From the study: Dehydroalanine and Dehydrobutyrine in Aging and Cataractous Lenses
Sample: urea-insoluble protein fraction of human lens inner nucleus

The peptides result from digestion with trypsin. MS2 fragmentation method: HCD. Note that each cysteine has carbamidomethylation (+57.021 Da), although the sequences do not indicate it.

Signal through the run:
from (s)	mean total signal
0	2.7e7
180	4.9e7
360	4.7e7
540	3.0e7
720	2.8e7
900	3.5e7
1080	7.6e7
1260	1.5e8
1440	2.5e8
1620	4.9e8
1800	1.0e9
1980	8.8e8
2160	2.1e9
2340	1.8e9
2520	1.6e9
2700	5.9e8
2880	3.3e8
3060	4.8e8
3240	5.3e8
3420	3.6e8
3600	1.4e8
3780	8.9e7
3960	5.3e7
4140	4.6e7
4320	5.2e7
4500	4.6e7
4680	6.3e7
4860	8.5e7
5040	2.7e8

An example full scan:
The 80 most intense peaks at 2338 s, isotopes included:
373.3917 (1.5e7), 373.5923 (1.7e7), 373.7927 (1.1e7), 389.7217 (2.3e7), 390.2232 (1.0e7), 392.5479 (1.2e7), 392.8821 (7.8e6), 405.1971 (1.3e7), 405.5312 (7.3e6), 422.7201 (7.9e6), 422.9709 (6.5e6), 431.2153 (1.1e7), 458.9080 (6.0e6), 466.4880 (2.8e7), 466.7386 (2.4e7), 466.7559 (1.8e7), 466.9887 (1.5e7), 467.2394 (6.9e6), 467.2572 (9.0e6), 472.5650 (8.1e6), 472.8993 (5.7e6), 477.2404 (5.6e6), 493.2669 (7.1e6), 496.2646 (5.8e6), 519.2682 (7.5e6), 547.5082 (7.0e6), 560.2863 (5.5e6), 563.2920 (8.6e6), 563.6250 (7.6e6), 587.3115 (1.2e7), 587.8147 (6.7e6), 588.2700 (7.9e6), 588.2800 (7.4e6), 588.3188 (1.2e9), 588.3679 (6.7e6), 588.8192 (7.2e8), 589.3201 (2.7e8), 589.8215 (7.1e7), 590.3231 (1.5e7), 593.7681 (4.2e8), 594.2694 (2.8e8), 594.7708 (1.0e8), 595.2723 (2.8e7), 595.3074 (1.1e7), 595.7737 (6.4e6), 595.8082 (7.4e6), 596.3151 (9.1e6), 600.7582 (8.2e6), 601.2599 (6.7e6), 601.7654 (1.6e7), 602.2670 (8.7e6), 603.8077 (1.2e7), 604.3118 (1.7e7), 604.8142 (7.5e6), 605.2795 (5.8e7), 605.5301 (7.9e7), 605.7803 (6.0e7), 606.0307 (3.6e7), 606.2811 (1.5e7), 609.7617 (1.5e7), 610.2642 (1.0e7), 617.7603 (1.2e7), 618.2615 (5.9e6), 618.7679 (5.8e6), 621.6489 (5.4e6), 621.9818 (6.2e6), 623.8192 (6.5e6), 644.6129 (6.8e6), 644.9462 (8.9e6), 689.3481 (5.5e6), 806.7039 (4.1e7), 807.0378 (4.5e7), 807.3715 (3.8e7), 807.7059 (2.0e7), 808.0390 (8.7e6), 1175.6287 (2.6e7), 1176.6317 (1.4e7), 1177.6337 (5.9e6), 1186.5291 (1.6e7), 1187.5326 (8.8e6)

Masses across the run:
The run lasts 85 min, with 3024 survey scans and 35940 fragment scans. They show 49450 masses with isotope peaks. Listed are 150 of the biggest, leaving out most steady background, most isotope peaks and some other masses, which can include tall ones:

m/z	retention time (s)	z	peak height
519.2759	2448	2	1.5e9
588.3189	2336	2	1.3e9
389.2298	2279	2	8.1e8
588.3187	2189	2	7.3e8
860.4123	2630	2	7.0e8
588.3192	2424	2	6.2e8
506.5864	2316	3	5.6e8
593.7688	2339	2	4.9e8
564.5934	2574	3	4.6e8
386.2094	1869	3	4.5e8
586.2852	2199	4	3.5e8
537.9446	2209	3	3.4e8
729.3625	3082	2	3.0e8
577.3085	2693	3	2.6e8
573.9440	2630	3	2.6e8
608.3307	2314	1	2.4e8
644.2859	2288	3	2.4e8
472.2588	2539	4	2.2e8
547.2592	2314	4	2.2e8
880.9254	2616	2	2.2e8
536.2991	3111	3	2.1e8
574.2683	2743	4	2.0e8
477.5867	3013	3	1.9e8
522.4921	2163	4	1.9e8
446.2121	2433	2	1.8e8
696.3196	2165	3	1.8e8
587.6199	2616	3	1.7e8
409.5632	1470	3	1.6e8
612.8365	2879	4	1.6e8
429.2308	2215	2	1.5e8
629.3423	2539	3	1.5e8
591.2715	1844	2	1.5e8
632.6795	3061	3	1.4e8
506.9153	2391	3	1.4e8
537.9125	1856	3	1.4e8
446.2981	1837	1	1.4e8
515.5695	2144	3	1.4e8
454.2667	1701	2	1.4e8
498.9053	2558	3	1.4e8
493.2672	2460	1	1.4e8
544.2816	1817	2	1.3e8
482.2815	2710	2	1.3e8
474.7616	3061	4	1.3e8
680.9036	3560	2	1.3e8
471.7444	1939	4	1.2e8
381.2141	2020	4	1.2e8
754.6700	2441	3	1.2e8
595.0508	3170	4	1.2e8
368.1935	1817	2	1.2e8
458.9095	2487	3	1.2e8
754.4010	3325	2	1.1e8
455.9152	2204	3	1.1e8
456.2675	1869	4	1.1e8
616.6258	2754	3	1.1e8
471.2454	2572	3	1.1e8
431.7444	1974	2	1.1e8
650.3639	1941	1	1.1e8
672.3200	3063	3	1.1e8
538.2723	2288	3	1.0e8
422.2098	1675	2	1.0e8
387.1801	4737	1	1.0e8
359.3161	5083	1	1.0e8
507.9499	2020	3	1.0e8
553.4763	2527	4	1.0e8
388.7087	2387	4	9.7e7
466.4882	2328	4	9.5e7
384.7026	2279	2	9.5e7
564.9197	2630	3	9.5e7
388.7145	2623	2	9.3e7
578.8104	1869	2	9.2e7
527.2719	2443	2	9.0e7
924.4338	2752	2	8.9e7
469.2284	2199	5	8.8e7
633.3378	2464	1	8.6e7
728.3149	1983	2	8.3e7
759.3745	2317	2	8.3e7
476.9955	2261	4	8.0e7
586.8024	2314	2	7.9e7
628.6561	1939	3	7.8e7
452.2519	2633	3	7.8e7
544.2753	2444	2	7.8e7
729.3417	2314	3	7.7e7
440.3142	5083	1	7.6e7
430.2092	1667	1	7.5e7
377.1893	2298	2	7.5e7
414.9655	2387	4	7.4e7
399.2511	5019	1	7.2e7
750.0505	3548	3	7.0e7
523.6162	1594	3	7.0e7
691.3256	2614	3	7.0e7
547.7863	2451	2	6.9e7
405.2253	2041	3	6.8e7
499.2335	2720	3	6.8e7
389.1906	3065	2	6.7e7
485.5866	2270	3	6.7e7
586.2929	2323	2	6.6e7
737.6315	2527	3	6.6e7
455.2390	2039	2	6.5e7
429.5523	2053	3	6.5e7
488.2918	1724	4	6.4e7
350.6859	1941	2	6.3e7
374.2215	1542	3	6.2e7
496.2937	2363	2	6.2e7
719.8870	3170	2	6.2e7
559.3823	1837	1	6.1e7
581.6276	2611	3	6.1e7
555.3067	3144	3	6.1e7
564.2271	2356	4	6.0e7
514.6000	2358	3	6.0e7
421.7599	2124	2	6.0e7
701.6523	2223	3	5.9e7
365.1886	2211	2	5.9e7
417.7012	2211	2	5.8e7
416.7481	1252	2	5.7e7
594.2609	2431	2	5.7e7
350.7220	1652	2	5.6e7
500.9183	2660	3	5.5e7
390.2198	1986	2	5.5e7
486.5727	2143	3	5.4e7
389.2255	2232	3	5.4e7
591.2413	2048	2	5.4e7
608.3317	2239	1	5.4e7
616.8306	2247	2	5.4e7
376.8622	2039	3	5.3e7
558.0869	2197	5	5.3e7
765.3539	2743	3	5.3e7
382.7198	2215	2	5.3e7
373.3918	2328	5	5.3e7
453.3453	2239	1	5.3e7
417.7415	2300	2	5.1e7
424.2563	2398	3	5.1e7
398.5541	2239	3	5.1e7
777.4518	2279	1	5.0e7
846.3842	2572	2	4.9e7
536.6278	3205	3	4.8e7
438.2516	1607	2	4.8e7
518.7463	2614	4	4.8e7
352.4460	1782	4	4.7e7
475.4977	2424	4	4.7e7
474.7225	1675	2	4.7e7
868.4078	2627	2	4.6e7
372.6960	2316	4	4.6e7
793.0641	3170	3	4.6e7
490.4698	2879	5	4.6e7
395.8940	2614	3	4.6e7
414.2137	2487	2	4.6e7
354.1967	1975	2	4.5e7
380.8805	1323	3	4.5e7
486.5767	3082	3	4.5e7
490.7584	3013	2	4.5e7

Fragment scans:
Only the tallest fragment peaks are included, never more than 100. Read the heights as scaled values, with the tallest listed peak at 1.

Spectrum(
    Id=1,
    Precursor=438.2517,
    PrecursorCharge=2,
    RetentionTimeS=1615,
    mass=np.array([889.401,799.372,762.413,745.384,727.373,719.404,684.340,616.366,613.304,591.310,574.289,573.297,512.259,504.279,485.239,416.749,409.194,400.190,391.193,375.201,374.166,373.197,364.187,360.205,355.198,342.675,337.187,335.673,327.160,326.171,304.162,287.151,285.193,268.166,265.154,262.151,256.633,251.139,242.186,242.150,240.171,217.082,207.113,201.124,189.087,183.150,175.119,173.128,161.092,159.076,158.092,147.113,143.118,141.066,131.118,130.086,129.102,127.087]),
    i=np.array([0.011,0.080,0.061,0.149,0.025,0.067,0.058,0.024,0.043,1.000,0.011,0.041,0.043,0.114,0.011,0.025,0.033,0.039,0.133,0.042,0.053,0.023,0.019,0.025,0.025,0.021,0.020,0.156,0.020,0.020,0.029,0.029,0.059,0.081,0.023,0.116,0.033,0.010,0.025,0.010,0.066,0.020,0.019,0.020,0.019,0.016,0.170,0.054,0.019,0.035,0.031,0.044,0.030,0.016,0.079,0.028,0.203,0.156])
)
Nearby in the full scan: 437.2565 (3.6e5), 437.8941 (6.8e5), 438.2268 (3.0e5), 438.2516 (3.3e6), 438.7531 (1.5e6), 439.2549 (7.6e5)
Match: LK(+43.01)SISER - 55%; alternatively (+43.01)-LKSISER - 30%
The peaks do not settle the modification site.
Peak labels for the leading candidate: {"y1": 175.12, "y2": 304.16, "y3": 391.19, "y4": 504.28, "y5": 591.31, "y6": 762.41, "b2": 285.19, "y1-NH3": 158.09, "y3-NH3": 374.17, "y5-H2O": 573.30, "y5-NH3": 574.29, "y5-H2O^2": 287.15, "y6-NH3": 745.38, "y6-NH3^2": 373.20, "b2-NH3": 268.17, "b3-NH3": 355.20, "SI-CO internal": 173.13, "SE-CO internal": 189.09, "SI internal": 201.12, "SE internal": 217.08}

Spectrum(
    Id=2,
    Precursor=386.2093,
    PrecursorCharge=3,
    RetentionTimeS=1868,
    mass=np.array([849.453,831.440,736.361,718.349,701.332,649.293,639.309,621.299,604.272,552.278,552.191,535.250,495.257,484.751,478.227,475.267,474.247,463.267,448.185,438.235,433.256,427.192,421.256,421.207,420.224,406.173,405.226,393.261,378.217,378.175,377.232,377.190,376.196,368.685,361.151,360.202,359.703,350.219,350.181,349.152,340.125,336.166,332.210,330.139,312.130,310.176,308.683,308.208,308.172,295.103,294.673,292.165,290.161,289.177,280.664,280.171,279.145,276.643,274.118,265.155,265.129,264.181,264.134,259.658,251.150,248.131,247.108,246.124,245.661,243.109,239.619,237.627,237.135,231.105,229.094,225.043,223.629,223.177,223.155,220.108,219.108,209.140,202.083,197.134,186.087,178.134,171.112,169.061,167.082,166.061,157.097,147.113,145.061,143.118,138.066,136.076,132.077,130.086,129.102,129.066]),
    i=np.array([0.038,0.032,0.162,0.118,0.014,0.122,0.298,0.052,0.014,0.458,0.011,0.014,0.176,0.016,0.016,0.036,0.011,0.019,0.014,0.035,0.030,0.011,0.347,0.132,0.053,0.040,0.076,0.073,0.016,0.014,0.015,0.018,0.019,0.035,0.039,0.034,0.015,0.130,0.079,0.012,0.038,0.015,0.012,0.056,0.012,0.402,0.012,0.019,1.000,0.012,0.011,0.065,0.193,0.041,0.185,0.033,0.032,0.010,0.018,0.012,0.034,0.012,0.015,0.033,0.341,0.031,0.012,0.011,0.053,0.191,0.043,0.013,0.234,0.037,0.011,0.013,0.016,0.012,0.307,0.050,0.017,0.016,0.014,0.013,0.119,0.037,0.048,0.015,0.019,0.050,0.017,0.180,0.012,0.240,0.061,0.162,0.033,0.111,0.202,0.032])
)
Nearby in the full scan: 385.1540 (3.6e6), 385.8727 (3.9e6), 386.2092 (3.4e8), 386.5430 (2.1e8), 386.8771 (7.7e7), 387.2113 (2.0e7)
Match: AVHLPSGGQYK - 99%
Peak labels: {"y1": 147.11, "y2": 310.18, "y3": 438.24, "y4": 495.26, "y4^2": 248.13, "y5": 552.28, "y5^2": 276.64, "y6": 639.31, "y7": 736.36, "y7^2": 368.69, "y8": 849.45, "b2": 171.11, "b3": 308.17, "b4": 421.26, "b5^2": 259.66, "y1-H2O": 129.10, "y1-NH3": 130.09, "y2-H2O": 292.17, "y3-H2O": 420.22, "y3-NH3": 421.21, "y4-NH3": 478.23, "y4-NH3^2": 239.62, "y5-NH3": 535.25, "y6-H2O": 621.30, "y7-H2O": 718.35, "y8-H2O": 831.44, "y9-H2O^2": 484.75, "b3-H2O": 290.16, "a2": 143.12, "a4": 393.26, "SG internal": 145.06, "GQ internal": 186.09, "SGG internal": 202.08, "VH-CO internal": 209.14, "HL-CO internal": 223.16, "VH internal": 237.14, "GGQ internal": 243.11, "HL internal": 251.15, "SGGQ internal": 330.14, "GQY internal": 349.15, "VHL internal": 350.22, "GGQY internal": 406.17, "PSGGQ internal": 427.19, "immonium Y": 136.08}

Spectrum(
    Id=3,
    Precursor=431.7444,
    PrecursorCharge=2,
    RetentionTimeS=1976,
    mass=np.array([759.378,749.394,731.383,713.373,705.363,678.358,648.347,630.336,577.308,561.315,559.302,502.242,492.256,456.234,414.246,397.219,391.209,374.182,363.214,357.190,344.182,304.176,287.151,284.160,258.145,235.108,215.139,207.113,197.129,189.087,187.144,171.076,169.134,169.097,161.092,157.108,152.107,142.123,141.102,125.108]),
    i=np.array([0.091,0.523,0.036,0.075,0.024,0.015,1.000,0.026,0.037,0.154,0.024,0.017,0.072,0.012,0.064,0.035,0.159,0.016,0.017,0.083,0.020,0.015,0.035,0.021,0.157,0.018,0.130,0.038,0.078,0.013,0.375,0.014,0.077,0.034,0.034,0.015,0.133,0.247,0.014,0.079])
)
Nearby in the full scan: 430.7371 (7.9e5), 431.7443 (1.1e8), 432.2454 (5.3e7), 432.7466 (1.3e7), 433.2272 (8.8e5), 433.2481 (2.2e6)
Match: LTSFRPAA - 99%
Peak labels: {"y2": 161.09, "y3": 258.15, "y4": 414.25, "y5": 561.32, "y6": 648.35, "y7": 749.39, "b2": 215.14, "y4-NH3": 397.22, "y6-H2O": 630.34, "y7-H2O": 731.38, "b2-H2O": 197.13, "b3-H2O": 284.16, "a2": 187.14, "PA-CO internal": 141.10, "PA internal": 169.10, "TS-H2O internal": 171.08, "TS internal": 189.09, "SF-CO internal": 207.11, "SF internal": 235.11, "FR internal": 304.18, "SFR internal": 391.21, "TSFR internal": 492.26}

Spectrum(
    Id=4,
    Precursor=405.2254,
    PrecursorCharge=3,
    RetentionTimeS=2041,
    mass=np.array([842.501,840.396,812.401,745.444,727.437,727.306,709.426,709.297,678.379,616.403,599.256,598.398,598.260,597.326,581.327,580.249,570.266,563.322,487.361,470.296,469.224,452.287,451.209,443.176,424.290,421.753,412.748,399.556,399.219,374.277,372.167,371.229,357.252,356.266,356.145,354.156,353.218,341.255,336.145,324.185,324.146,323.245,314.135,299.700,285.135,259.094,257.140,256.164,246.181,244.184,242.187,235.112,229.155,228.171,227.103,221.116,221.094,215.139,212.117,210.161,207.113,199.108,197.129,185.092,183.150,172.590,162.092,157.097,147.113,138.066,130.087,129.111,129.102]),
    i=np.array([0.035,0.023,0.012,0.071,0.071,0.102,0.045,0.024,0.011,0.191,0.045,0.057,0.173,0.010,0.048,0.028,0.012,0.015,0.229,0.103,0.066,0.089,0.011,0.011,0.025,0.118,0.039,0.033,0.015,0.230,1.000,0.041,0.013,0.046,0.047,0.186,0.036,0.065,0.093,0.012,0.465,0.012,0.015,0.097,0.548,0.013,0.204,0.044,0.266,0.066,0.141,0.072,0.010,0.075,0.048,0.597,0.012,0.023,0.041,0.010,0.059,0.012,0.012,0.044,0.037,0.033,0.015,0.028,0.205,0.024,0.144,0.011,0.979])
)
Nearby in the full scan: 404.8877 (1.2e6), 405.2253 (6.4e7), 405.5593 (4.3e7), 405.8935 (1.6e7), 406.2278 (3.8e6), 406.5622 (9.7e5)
Match: HFSPEELKVK - 99%
Peak labels: {"y1": 147.11, "y2": 246.18, "y3": 374.28, "y4": 487.36, "y4^2": 244.18, "y5": 616.40, "y6": 745.44, "y7": 842.50, "y7^2": 421.75, "b2": 285.14, "b3": 372.17, "b4": 469.22, "b4^2": 235.11, "b5": 598.26, "b6": 727.31, "b7": 840.40, "y1-H2O": 129.10, "y1-NH3": 130.09, "y2-H2O": 228.17, "y2-NH3": 229.16, "y3-H2O": 356.27, "y3-NH3": 357.25, "y5-H2O": 598.40, "y5-H2O^2": 299.70, "y6-H2O": 727.44, "y7-H2O^2": 412.75, "b3-H2O": 354.16, "b4-H2O": 451.21, "b5-H2O": 580.25, "b6-H2O": 709.30, "a2": 257.14, "a5": 570.27, "parent-H2O^3": 399.22, "SP-CO internal": 157.10, "SP internal": 185.09, "PE-CO internal": 199.11, "PE internal": 227.10, "LK internal": 242.19, "EE internal": 259.09, "SPE internal": 314.14, "LKV internal": 341.26, "ELK-H2O internal": 353.22, "PEE internal": 356.15, "ELK internal": 371.23, "SPEE internal": 443.18, "ELKV internal": 470.30, "PEELK internal": 597.33}

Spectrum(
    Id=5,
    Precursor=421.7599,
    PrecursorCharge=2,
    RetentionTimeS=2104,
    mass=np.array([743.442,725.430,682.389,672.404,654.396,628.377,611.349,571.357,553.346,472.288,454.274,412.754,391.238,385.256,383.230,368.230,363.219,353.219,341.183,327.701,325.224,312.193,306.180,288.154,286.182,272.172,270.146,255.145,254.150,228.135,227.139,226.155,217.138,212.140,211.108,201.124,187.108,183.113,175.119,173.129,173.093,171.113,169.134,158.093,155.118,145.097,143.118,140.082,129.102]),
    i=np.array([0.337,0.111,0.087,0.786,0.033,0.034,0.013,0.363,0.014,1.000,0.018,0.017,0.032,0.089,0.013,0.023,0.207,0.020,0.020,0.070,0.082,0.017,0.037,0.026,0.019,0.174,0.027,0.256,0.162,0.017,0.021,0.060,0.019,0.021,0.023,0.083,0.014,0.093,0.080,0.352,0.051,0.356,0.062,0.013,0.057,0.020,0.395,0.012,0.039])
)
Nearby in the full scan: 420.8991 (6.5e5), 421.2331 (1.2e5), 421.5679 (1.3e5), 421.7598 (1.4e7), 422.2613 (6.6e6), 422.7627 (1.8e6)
Match: VATVSLPR - 99%
Peak labels: {"y1": 175.12, "y2": 272.17, "y3": 385.26, "y4": 472.29, "y5": 571.36, "y5^2": 286.18, "y6": 672.40, "y7": 743.44, "b2": 171.11, "y1-NH3": 158.09, "y2-NH3": 255.15, "y3-NH3": 368.23, "y4-H2O": 454.27, "y4-NH3^2": 228.14, "y5-H2O": 553.35, "y6-H2O": 654.40, "y6-H2O^2": 327.70, "y7-H2O": 725.43, "y7-H2O^2": 363.22, "b3-H2O": 254.15, "b4-H2O": 353.22, "a2": 143.12, "parent-H2O^2": 412.75, "AT-CO internal": 145.10, "AT internal": 173.09, "TV-CO internal": 173.13, "TV-H2O internal": 183.11, "VS internal": 187.11, "TV internal": 201.12, "TVS-H2O internal": 270.15, "TVS internal": 288.15}

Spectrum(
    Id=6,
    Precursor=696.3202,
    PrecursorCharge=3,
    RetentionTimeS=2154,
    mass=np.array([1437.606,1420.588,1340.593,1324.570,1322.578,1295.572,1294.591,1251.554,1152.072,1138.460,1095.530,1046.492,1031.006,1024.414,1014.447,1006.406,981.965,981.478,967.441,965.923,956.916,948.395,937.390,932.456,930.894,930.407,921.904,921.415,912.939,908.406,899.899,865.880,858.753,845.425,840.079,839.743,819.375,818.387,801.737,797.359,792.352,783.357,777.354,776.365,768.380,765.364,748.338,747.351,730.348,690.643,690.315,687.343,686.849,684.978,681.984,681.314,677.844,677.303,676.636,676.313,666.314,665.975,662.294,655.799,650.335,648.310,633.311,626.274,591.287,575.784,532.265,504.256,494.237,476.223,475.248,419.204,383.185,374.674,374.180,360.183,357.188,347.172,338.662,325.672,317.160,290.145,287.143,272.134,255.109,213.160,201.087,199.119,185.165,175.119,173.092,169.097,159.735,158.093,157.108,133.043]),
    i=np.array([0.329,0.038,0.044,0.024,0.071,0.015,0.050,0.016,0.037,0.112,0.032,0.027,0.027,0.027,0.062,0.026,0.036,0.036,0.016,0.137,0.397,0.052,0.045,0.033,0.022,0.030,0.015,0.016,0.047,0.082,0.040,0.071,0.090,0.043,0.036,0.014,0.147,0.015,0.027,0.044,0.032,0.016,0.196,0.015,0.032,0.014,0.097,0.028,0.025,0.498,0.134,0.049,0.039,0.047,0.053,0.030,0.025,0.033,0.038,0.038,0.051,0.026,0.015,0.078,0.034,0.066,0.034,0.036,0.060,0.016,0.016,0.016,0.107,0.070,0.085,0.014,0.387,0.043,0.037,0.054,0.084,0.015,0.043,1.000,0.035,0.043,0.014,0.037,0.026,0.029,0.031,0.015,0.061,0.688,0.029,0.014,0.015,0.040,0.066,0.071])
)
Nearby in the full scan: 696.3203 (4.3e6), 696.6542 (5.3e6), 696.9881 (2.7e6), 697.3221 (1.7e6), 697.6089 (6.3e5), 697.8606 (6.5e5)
Match: RAEFSGECSNLADRGFDR - 99%
Peak labels: {"y1": 175.12, "y2": 290.15, "y4": 494.24, "y5": 650.34, "y5^2": 325.67, "y6": 765.36, "y6^2": 383.19, "y8^2": 475.25, "y9^2": 532.27, "y10^2": 575.78, "y11^2": 655.80, "y14^2": 792.35, "y15^2": 865.88, "y16^2": 930.41, "y17^2": 965.92, "b3": 357.19, "b4": 504.26, "b5": 591.29, "b6": 648.31, "b7": 777.35, "b8": 937.39, "b9": 1024.41, "b10": 1138.46, "b11": 1251.55, "b11^2": 626.27, "b12": 1322.58, "b13": 1437.61, "b14^2": 797.36, "b17^2": 956.92, "y1-H2O": 157.11, "y1-NH3": 158.09, "y2-H2O": 272.13, "y3-H2O": 419.20, "y4-H2O": 476.22, "y5-NH3": 633.31, "y5-NH3^2": 317.16, "y6-H2O": 747.35, "y6-NH3": 748.34, "y6-H2O^2": 374.18, "y6-NH3^2": 374.67, "y7-H2O": 818.39, "y7-NH3": 819.38, "y8-NH3": 932.46, "y9-NH3": 1046.49, "b5-H2O^2": 287.14, "b9-H2O": 1006.41, "b13-NH3": 1420.59, "b17-NH3^2": 948.40, "a12": 1294.59, "parent-H2O^3": 690.32, "parent-NH3^3": 690.64, "AE-CO internal": 173.09, "AE internal": 201.09, "immonium C(cam)": 133.04}

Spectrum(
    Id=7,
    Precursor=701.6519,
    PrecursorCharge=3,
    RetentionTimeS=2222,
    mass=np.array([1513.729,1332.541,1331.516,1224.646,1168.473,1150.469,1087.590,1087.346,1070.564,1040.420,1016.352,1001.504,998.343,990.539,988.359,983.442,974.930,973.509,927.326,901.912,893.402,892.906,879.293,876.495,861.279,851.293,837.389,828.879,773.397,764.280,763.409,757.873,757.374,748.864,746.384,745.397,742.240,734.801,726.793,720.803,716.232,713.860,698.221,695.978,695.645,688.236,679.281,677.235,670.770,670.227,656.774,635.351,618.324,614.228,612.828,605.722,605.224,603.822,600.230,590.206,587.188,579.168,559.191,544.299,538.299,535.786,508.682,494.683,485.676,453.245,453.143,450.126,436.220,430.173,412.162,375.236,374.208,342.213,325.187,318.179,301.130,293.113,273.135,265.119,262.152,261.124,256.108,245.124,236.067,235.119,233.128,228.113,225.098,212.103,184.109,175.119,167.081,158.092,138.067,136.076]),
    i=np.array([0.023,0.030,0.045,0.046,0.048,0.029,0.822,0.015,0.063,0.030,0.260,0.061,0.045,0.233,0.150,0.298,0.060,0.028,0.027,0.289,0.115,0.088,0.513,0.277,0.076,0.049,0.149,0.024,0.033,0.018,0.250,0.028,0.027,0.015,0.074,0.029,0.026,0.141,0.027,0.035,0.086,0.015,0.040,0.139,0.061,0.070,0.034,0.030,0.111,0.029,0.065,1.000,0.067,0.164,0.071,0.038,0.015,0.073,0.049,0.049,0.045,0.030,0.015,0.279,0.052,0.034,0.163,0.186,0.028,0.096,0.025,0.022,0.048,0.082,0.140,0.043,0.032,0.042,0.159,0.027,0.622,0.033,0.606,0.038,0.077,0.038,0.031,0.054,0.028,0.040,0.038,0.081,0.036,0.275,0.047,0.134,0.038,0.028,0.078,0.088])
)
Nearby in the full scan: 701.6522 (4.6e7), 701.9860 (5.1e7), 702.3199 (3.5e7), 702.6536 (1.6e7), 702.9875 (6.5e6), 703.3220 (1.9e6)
Match: HYECSSDHPNLQPYLSR - 99%
Peak labels: {"y1": 175.12, "y2": 262.15, "y3": 375.24, "y4": 538.30, "y5": 635.35, "y5^2": 318.18, "y6": 763.41, "y7": 876.50, "y8": 990.54, "y9": 1087.59, "y9^2": 544.30, "y10": 1224.65, "y10^2": 612.83, "y12^2": 713.86, "y13": 1513.73, "y13^2": 757.37, "y14^2": 837.39, "y15^2": 901.91, "y16^2": 983.44, "b2": 301.13, "b3": 430.17, "b4": 590.21, "b5": 677.24, "b7": 879.29, "b8": 1016.35, "b8^2": 508.68, "b10^2": 614.23, "b11^2": 670.77, "b12^2": 734.80, "y1-NH3": 158.09, "y2-NH3": 245.12, "y5-NH3": 618.32, "y6-H2O": 745.40, "y6-NH3": 746.38, "y8-NH3": 973.51, "y9-NH3": 1070.56, "y9-NH3^2": 535.79, "y10-H2O^2": 603.82, "y13-NH3^2": 748.86, "y14-NH3^2": 828.88, "y15-H2O^2": 892.91, "y15-NH3^2": 893.40, "y16-NH3^2": 974.93, "b3-H2O": 412.16, "b7-H2O": 861.28, "b8-H2O": 998.34, "b10-H2O^2": 605.22, "a2": 273.14, "a8": 988.36, "parent-H2O^3": 695.65, "parent-NH3^3": 695.98, "PN-CO internal": 184.11, "PN internal": 212.10, "PY-CO internal": 233.13, "HP internal": 235.12, "PY internal": 261.12, "YE-CO internal": 265.12, "YE internal": 293.11, "PNL internal": 325.19, "PYL internal": 374.21, "CSSD internal": 450.13, "YEC internal": 453.14, "PNLQ internal": 453.25, "immonium Y": 136.08, "y13^2+i": 757.87}

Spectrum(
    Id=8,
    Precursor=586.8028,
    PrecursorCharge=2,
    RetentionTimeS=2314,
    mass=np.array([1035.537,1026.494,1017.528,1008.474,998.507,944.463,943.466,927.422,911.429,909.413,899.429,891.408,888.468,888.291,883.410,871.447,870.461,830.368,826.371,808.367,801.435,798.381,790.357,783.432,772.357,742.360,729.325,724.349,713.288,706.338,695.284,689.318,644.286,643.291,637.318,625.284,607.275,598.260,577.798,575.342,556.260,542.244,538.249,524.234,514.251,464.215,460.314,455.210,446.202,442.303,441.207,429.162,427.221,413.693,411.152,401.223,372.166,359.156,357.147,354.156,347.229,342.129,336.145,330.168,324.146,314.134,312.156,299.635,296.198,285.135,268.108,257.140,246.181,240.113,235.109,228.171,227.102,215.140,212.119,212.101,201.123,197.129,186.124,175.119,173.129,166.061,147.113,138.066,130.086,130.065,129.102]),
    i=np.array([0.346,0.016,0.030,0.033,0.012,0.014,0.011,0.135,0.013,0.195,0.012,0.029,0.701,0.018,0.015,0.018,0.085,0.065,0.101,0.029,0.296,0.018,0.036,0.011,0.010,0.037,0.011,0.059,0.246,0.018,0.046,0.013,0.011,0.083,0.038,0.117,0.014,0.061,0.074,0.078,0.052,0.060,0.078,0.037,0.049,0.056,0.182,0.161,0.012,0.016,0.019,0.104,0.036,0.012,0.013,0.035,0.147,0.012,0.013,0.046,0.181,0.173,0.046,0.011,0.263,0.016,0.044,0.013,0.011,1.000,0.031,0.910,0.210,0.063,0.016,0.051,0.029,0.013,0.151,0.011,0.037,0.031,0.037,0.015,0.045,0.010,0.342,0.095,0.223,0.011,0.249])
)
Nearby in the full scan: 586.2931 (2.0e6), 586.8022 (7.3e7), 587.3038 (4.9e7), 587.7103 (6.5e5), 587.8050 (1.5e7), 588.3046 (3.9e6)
Match: HFSPEDLTVK - 99%
Peak labels: {"y1": 147.11, "y2": 246.18, "y3": 347.23, "y4": 460.31, "y5": 575.34, "y7": 801.44, "y7^2": 401.22, "y8": 888.47, "y9": 1035.54, "b2": 285.14, "b3": 372.17, "b5": 598.26, "b5^2": 299.64, "b6": 713.29, "b6^2": 357.15, "b7": 826.37, "b7^2": 413.69, "b8": 927.42, "b8^2": 464.22, "b9": 1026.49, "y1-H2O": 129.10, "y1-NH3": 130.09, "y2-H2O": 228.17, "y4-H2O": 442.30, "y7-H2O": 783.43, "y8-H2O": 870.46, "y8-NH3": 871.45, "y9-H2O": 1017.53, "b3-H2O": 354.16, "b6-H2O": 695.28, "b7-H2O": 808.37, "b8-H2O": 909.41, "b8-H2O^2": 455.21, "b9-H2O": 1008.47, "a2": 257.14, "a7": 798.38, "a8": 899.43, "parent-H2O^2": 577.80, "TV-CO internal": 173.13, "LT-H2O internal": 197.13, "TV internal": 201.12, "LT internal": 215.14, "PE internal": 227.10, "FS internal": 235.11, "DLT-H2O internal": 312.16, "SPE internal": 314.13, "DLT internal": 330.17, "PED internal": 342.13, "SPED internal": 429.16, "PEDLT internal": 556.26}

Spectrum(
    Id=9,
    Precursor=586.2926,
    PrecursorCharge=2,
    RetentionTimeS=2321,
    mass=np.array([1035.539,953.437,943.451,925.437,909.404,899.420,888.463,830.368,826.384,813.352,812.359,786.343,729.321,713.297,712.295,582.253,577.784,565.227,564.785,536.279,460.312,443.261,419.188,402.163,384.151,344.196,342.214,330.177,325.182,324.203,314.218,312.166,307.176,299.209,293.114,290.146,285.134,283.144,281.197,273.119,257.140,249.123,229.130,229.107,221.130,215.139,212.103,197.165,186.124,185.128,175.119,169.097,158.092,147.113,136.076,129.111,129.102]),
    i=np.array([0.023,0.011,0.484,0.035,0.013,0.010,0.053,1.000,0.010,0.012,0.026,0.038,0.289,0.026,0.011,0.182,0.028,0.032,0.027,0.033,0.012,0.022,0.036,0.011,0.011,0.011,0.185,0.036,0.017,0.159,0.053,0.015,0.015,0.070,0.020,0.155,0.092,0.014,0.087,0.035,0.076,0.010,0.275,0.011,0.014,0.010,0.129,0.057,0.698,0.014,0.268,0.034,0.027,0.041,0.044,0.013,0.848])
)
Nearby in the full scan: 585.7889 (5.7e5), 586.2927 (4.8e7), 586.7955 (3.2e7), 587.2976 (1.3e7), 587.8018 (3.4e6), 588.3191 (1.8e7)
Match: (+43.01)-GKITFYEDR - 75%; alternatively GK(+43.01)ITFYEDR - 15%
The peaks do not settle the modification site.
Peak labels for the leading candidate: {"y1": 175.12, "y2": 290.15, "y3": 419.19, "y4": 582.25, "y5": 729.32, "y6": 830.37, "y7": 943.45, "y8^2": 536.28, "b2": 229.13, "b3": 342.21, "b4": 443.26, "y1-NH3": 158.09, "y2-NH3": 273.12, "y3-NH3": 402.16, "y4-NH3": 565.23, "y5-NH3": 712.30, "y6-H2O": 812.36, "y7-H2O": 925.44, "b2-NH3": 212.10, "b3-H2O": 324.20, "a3": 314.22, "IT internal": 215.14, "TF-CO internal": 221.13, "TF internal": 249.12, "YE internal": 293.11, "immonium Y": 136.08}

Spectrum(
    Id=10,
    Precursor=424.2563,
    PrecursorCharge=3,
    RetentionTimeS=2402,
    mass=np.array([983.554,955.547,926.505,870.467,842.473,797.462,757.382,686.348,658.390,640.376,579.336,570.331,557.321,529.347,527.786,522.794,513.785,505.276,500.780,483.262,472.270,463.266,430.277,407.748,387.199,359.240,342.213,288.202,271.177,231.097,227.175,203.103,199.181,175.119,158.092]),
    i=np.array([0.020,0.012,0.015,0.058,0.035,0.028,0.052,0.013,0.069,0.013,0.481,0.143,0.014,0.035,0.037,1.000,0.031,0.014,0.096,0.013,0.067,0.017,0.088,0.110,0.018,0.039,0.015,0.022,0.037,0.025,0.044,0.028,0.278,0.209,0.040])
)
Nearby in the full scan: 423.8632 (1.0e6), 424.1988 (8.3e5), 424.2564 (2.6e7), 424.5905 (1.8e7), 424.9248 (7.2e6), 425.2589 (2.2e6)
Match: LLTEREVAALR - 99%
Peak labels: {"y1": 175.12, "y2": 288.20, "y3": 359.24, "y4": 430.28, "y5": 529.35, "y6": 658.39, "y7^2": 407.75, "y8^2": 472.27, "y9^2": 522.79, "y10^2": 579.34, "b2": 227.18, "b9": 983.55, "y1-NH3": 158.09, "y2-NH3": 271.18, "y3-NH3": 342.21, "y6-H2O": 640.38, "y7-NH3": 797.46, "y8-NH3": 926.51, "y8-H2O^2": 463.27, "y9-H2O^2": 513.79, "y10-H2O^2": 570.33, "a2": 199.18, "TE-CO internal": 203.10, "TE internal": 231.10, "TER internal": 387.20}

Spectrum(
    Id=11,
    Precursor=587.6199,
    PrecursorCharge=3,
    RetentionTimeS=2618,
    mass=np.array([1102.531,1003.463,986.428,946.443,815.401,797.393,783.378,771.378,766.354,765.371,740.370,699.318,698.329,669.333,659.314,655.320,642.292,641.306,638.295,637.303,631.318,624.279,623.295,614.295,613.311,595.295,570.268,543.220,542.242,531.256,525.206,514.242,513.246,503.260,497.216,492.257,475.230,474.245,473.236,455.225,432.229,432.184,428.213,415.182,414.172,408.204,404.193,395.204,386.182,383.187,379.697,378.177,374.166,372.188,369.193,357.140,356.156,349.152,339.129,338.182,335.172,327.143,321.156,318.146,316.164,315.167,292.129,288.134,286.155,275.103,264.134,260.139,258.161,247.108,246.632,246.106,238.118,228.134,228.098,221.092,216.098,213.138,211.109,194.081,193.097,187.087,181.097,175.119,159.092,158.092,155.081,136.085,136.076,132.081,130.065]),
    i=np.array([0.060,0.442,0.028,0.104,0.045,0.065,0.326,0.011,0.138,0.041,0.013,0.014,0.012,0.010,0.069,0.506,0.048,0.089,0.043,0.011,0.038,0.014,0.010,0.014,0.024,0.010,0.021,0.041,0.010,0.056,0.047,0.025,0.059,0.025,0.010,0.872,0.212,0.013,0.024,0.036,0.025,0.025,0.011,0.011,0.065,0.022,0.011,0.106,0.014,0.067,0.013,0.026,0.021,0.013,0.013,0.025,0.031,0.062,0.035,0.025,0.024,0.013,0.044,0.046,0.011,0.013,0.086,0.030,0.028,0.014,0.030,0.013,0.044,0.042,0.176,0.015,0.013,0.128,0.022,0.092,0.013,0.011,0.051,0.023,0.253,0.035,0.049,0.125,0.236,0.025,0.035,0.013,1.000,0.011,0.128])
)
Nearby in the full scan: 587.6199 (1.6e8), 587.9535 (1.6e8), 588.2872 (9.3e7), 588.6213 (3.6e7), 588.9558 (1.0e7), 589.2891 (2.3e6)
Match: VQSGTWVGYQYPGYR - 99%
Peak labels: {"y1": 175.12, "y2": 338.18, "y3": 395.20, "y4": 492.26, "y4^2": 246.63, "y5": 655.32, "y6": 783.38, "y7": 946.44, "y8": 1003.46, "y9": 1102.53, "b2": 228.13, "b3": 315.17, "b4": 372.19, "b5": 473.24, "b6": 659.31, "b8": 815.40, "y1-NH3": 158.09, "y2-NH3": 321.16, "y3-NH3": 378.18, "y4-H2O": 474.25, "y4-NH3": 475.23, "y4-NH3^2": 238.12, "y5-NH3": 638.30, "y6-NH3": 766.35, "y8-NH3": 986.43, "b2-NH3": 211.11, "b5-H2O": 455.23, "b6-H2O": 641.31, "b6-NH3": 642.29, "b7-H2O": 740.37, "b8-H2O": 797.39, "a6": 631.32, "PG internal": 155.08, "GY-CO internal": 193.10, "QS internal": 216.10, "GY internal": 221.09, "WV-CO internal": 258.16, "TW-CO internal": 260.14, "YQ-CO internal": 264.13, "WV internal": 286.16, "TW internal": 288.13, "YQ internal": 292.13, "YPG internal": 318.15, "GYQ internal": 349.15, "QSGT internal": 374.17, "immonium Y": 136.08, "immonium W": 159.09}

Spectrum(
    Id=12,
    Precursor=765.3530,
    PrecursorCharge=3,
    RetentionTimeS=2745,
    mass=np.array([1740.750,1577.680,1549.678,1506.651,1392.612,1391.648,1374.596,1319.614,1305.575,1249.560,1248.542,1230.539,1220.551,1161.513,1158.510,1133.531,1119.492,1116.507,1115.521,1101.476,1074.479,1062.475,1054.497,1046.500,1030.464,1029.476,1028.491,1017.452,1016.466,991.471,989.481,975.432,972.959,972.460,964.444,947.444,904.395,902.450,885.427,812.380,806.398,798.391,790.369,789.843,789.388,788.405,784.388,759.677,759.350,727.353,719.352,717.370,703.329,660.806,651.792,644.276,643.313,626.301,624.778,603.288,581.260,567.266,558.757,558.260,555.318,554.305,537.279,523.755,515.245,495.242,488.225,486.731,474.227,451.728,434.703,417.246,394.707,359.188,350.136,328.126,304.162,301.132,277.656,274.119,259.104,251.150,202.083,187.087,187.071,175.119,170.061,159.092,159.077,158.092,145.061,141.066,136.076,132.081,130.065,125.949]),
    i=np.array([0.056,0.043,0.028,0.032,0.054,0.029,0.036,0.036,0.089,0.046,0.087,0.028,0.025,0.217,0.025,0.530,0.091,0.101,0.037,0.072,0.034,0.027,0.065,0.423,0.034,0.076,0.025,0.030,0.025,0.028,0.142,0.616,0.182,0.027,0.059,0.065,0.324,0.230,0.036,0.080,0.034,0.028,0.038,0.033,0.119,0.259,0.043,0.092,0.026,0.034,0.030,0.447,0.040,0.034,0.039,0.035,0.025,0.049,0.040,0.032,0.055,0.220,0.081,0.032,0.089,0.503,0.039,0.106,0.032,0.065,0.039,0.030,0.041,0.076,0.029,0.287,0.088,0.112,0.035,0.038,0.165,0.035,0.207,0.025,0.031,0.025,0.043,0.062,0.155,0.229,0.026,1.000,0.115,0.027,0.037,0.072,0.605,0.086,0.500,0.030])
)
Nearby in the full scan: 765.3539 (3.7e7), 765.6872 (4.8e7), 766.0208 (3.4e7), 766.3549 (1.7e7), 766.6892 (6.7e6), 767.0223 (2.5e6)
Match: GEYPRWDAWSGSNAYHIER - 99%
Peak labels: {"y1": 175.12, "y2": 304.16, "y3": 417.25, "y4": 554.31, "y4^2": 277.66, "y5": 717.37, "y5^2": 359.19, "y6": 788.41, "y6^2": 394.71, "y7": 902.45, "y7^2": 451.73, "y8": 989.48, "y8^2": 495.24, "y9": 1046.50, "y9^2": 523.76, "y10": 1133.53, "y10^2": 567.27, "y11": 1319.61, "y16^2": 972.96, "y17^2": 1054.50, "y17^3": 703.33, "b2": 187.07, "b3": 350.14, "b5": 603.29, "b7": 904.40, "b8": 975.43, "b8^2": 488.23, "b9": 1161.51, "b9^2": 581.26, "b10": 1248.54, "b10^2": 624.78, "b11": 1305.58, "b13": 1506.65, "b14": 1577.68, "b15": 1740.75, "y1-NH3": 158.09, "y4-NH3": 537.28, "y7-NH3": 885.43, "y8-NH3": 972.46, "y8-NH3^2": 486.73, "y9-H2O": 1028.49, "y9-NH3": 1029.48, "y9-NH3^2": 515.25, "y10-H2O": 1115.52, "y10-NH3": 1116.51, "y10-H2O^2": 558.26, "y10-NH3^2": 558.76, "y11-NH3^2": 651.79, "y16-NH3^2": 964.44, "b10-H2O": 1230.54, "b11-H2O^2": 644.28, "b12-H2O": 1374.60, "a2": 159.08, "a8": 947.44, "a10": 1220.55, "a14": 1549.68, "parent-H2O^3": 759.35, "parent-NH3^3": 759.68, "SG internal": 145.06, "SN internal": 202.08, "HI internal": 251.15, "GSN internal": 259.10, "WS internal": 274.12, "YH internal": 301.13, "PRWDA internal": 626.30, "PRWDAW internal": 812.38, "immonium Y": 136.08, "immonium W": 159.09}

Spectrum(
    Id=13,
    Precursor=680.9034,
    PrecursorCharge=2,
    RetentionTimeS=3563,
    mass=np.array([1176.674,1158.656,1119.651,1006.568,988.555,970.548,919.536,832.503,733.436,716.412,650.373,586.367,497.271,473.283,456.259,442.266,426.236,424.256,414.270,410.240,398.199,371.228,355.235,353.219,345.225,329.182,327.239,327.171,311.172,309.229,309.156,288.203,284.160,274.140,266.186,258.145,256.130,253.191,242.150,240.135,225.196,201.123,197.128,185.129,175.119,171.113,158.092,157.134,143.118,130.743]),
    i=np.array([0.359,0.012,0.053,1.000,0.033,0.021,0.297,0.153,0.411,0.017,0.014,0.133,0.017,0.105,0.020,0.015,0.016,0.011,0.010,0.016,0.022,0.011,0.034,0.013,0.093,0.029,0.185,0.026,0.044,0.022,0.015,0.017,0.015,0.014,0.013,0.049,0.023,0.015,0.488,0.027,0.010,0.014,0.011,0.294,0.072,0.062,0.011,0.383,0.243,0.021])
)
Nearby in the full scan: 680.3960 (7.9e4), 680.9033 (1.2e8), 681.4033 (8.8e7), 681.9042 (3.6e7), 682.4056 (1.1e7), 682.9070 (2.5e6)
Match: ALGISSVFLQGLR - 99%
Peak labels: {"y1": 175.12, "y2": 288.20, "y3": 345.23, "y4": 473.28, "y5": 586.37, "y6": 733.44, "y7": 832.50, "y8": 919.54, "y9": 1006.57, "y10": 1119.65, "y11": 1176.67, "b2": 185.13, "b3": 242.15, "b4": 355.24, "b5": 442.27, "y1-NH3": 158.09, "y4-NH3": 456.26, "y6-NH3": 716.41, "y9-H2O": 988.56, "y11-H2O": 1158.66, "b5-H2O": 424.26, "a2": 157.13, "a4": 327.24, "a5": 414.27, "LG-CO internal": 143.12, "LG internal": 171.11, "IS internal": 201.12, "GIS-H2O internal": 240.14, "SSV-H2O internal": 256.13, "GIS internal": 258.15, "SSV internal": 274.14, "LGIS internal": 371.23}

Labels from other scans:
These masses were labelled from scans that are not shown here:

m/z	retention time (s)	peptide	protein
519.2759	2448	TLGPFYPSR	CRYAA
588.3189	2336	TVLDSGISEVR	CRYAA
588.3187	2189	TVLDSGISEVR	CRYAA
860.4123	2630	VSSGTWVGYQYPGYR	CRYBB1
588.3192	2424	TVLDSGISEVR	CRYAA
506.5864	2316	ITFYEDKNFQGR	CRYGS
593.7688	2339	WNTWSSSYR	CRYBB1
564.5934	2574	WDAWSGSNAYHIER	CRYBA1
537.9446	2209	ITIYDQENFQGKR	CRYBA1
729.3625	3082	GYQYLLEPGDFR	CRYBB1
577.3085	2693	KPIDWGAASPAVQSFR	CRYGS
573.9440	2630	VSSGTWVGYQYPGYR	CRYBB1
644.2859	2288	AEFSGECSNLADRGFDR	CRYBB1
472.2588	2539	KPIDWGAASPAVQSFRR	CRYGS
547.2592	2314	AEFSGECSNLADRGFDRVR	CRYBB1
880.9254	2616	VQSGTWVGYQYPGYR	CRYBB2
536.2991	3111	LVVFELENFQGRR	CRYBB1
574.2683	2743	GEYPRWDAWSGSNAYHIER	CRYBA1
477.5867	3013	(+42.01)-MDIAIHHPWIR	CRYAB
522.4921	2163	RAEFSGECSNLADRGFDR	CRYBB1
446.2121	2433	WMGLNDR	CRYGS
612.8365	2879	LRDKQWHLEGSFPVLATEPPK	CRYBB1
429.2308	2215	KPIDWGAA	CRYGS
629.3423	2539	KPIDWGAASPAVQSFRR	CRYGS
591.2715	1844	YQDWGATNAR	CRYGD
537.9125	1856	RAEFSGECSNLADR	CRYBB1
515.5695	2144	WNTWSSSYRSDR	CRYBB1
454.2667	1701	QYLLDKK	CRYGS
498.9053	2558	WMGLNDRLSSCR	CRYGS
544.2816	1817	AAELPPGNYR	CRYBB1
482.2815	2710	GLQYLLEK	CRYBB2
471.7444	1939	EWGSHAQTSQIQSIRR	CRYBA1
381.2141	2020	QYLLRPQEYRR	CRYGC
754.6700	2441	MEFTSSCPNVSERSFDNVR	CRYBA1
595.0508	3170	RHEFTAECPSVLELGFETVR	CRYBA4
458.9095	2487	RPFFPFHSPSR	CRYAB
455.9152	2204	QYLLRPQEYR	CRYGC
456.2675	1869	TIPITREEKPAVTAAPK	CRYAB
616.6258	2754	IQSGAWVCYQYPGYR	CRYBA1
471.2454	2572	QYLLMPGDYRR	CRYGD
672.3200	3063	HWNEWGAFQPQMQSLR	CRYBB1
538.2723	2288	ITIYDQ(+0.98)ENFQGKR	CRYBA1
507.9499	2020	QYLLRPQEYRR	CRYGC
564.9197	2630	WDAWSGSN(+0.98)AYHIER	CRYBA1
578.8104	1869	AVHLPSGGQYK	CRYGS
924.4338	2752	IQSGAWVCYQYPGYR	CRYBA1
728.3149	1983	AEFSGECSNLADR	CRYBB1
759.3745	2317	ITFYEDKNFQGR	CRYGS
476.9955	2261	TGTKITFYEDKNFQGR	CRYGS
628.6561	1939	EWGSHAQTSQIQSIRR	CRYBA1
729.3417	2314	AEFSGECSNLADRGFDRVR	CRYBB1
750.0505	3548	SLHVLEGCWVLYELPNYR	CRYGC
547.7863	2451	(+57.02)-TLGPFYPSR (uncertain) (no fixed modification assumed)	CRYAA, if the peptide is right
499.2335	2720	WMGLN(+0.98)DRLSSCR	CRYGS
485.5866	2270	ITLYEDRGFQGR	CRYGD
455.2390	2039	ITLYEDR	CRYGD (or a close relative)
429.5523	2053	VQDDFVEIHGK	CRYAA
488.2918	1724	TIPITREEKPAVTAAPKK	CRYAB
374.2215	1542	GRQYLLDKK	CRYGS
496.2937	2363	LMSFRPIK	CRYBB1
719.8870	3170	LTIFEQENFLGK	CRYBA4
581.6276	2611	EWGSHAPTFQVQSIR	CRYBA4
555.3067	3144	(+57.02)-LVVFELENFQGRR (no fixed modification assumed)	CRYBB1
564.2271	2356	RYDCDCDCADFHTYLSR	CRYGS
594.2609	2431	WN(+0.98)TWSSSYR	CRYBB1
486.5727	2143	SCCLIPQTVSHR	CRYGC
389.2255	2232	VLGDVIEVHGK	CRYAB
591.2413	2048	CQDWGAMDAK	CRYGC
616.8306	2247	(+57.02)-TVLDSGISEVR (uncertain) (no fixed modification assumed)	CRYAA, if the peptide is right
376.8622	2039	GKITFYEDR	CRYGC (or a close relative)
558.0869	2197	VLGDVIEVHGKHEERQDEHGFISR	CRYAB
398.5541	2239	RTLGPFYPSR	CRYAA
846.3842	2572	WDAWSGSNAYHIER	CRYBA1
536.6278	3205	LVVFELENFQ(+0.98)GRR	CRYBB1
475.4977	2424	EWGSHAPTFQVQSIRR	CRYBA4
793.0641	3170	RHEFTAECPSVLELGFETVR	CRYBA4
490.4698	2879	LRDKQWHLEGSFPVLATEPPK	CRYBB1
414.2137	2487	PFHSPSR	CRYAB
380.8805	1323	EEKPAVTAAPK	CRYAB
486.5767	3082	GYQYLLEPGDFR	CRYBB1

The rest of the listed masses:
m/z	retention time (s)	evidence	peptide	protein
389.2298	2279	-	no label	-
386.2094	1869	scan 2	AVHLPSGGQYK	CRYGS
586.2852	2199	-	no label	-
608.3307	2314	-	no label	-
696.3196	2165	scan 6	RAEFSGECSNLADRGFDR	CRYBB1
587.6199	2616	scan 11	VQSGTWVGYQYPGYR	CRYBB2
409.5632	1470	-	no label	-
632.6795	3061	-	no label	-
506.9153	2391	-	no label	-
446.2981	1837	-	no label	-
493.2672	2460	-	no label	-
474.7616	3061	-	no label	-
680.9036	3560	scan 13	ALGISSVFLQGLR	BFSP2
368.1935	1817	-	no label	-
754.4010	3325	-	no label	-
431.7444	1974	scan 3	LTSFRPAA	CRYBA4
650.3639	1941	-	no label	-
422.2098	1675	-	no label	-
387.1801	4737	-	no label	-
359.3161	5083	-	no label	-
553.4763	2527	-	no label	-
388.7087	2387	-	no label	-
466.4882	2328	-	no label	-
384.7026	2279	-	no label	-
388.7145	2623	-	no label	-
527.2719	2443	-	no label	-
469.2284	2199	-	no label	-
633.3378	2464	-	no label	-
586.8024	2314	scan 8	HFSPEDLTVK	CRYAA
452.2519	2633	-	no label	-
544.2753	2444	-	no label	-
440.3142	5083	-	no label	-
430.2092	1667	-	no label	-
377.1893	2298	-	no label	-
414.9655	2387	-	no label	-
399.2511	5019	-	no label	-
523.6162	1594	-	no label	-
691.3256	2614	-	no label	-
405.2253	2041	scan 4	HFSPEELKVK	CRYAB
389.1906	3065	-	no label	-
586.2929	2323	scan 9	(+43.01)-GKITFYEDR (site uncertain)	CRYGC (or a close relative)
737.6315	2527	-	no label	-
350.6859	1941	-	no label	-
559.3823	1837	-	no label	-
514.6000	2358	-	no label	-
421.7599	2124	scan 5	VATVSLPR	Trypsin (P00761) of Sus scrofa, a contaminant
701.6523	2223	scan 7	HYECSSDHPNLQPYLSR	CRYGD
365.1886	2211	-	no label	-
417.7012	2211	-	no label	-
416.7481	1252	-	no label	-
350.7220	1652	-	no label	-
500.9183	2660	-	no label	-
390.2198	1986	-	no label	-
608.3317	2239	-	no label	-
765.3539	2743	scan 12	GEYPRWDAWSGSNAYHIER	CRYBA1
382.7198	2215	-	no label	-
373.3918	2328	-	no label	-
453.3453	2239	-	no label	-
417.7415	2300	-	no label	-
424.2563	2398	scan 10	LLTEREVAALR	BFSP1
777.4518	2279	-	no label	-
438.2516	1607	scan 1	LK(+43.01)SISER (site uncertain)	MIP
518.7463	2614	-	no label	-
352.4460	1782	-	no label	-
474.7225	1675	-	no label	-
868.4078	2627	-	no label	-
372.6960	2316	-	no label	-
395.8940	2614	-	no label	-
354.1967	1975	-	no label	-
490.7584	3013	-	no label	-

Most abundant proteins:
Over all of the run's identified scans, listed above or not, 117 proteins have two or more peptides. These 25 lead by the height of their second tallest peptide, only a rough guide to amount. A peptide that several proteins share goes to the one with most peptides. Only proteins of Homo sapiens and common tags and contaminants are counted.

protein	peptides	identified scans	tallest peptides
Alpha-crystallin A chain (CRYAA, P02489)	89	682	1.5e9 1.3e9 1.6e8
Beta-crystallin B1 (CRYBB1, P53674)	109	973	9.0e8 7.0e8 4.9e8
Gamma-crystallin S (CRYGS, P22914)	71	555	5.6e8 4.5e8 2.6e8
Beta-crystallin A3 (CRYBA1, P05813)	62	361	4.6e8 3.5e8 3.4e8
Beta-crystallin B2 (CRYBB2, P43320)	46	182	2.2e8 1.3e8 3.9e7
Alpha-crystallin B chain (CRYAB, P02511)	83	496	1.9e8 1.2e8 1.1e8
Gamma-crystallin C (CRYGC, P07315)	43	243	1.2e8 1.1e8 1.1e8
Beta-crystallin A4 (CRYBA4, P53673)	51	192	1.2e8 1.1e8 6.2e7
Gamma-crystallin D (CRYGD, P07320)	34	176	1.5e8 1.1e8 6.7e7
Filensin (BFSP1, Q12934)	50	175	5.1e7 4.1e7 2.7e7
Aldehyde dehydrogenase 1A1 (ALDH1A1, P00352)	31	89	4.4e7 3.8e7 3.7e7
Gamma-crystallin B (CRYGB, P07316)	13	31	4.1e7 3.1e7 1.7e7
Phakinin (BFSP2, Q13515)	38	121	1.3e8 2.7e7 2.6e7
Lens fiber major intrinsic protein (MIP, P30301)	16	59	4.8e7 2.7e7 2.6e7
Actin, cytoplasmic 2 (ACTG1, P63261) (or a close relative)	21	50	3.0e7 2.0e7 1.1e7
Phosphoglycerate kinase 1 (PGK1, P00558)	15	27	2.0e7 1.5e7 6.8e6
Carbonyl reductase [NADPH] 1 (CBR1, P16152)	19	43	2.6e7 1.4e7 9.2e6
Glutathione synthetase (GSS, P48637)	21	30	1.2e7 1.2e7 8.8e6
Lens fiber membrane intrinsic protein (LIM2, P55344)	3	9	2.5e7 1.2e7 2.0e5
Betaine--homocysteine S-methyltransferase 1 (BHMT, Q93088)	15	27	2.0e7 9.5e6 6.6e6
Ubiquitin carboxyl-terminal hydrolase isozyme L1 (UCHL1, P09936)	7	14	3.9e7 9.2e6 5.2e6
Spectrin alpha chain, non-erythrocytic 1 (SPTAN1, Q13813)	15	18	1.3e7 7.8e6 3.3e6
Bisphosphoglycerate mutase (BPGM, P07738)	8	11	7.7e6 7.0e6 2.9e6
Ras-related C3 botulinum toxin substrate 1 (RAC1, P63000) (or a close relative)	5	10	9.2e6 6.0e6 4.5e6
Lactase-like protein (LCTL, Q6UWM7)	11	15	1.3e7 5.5e6 1.3e6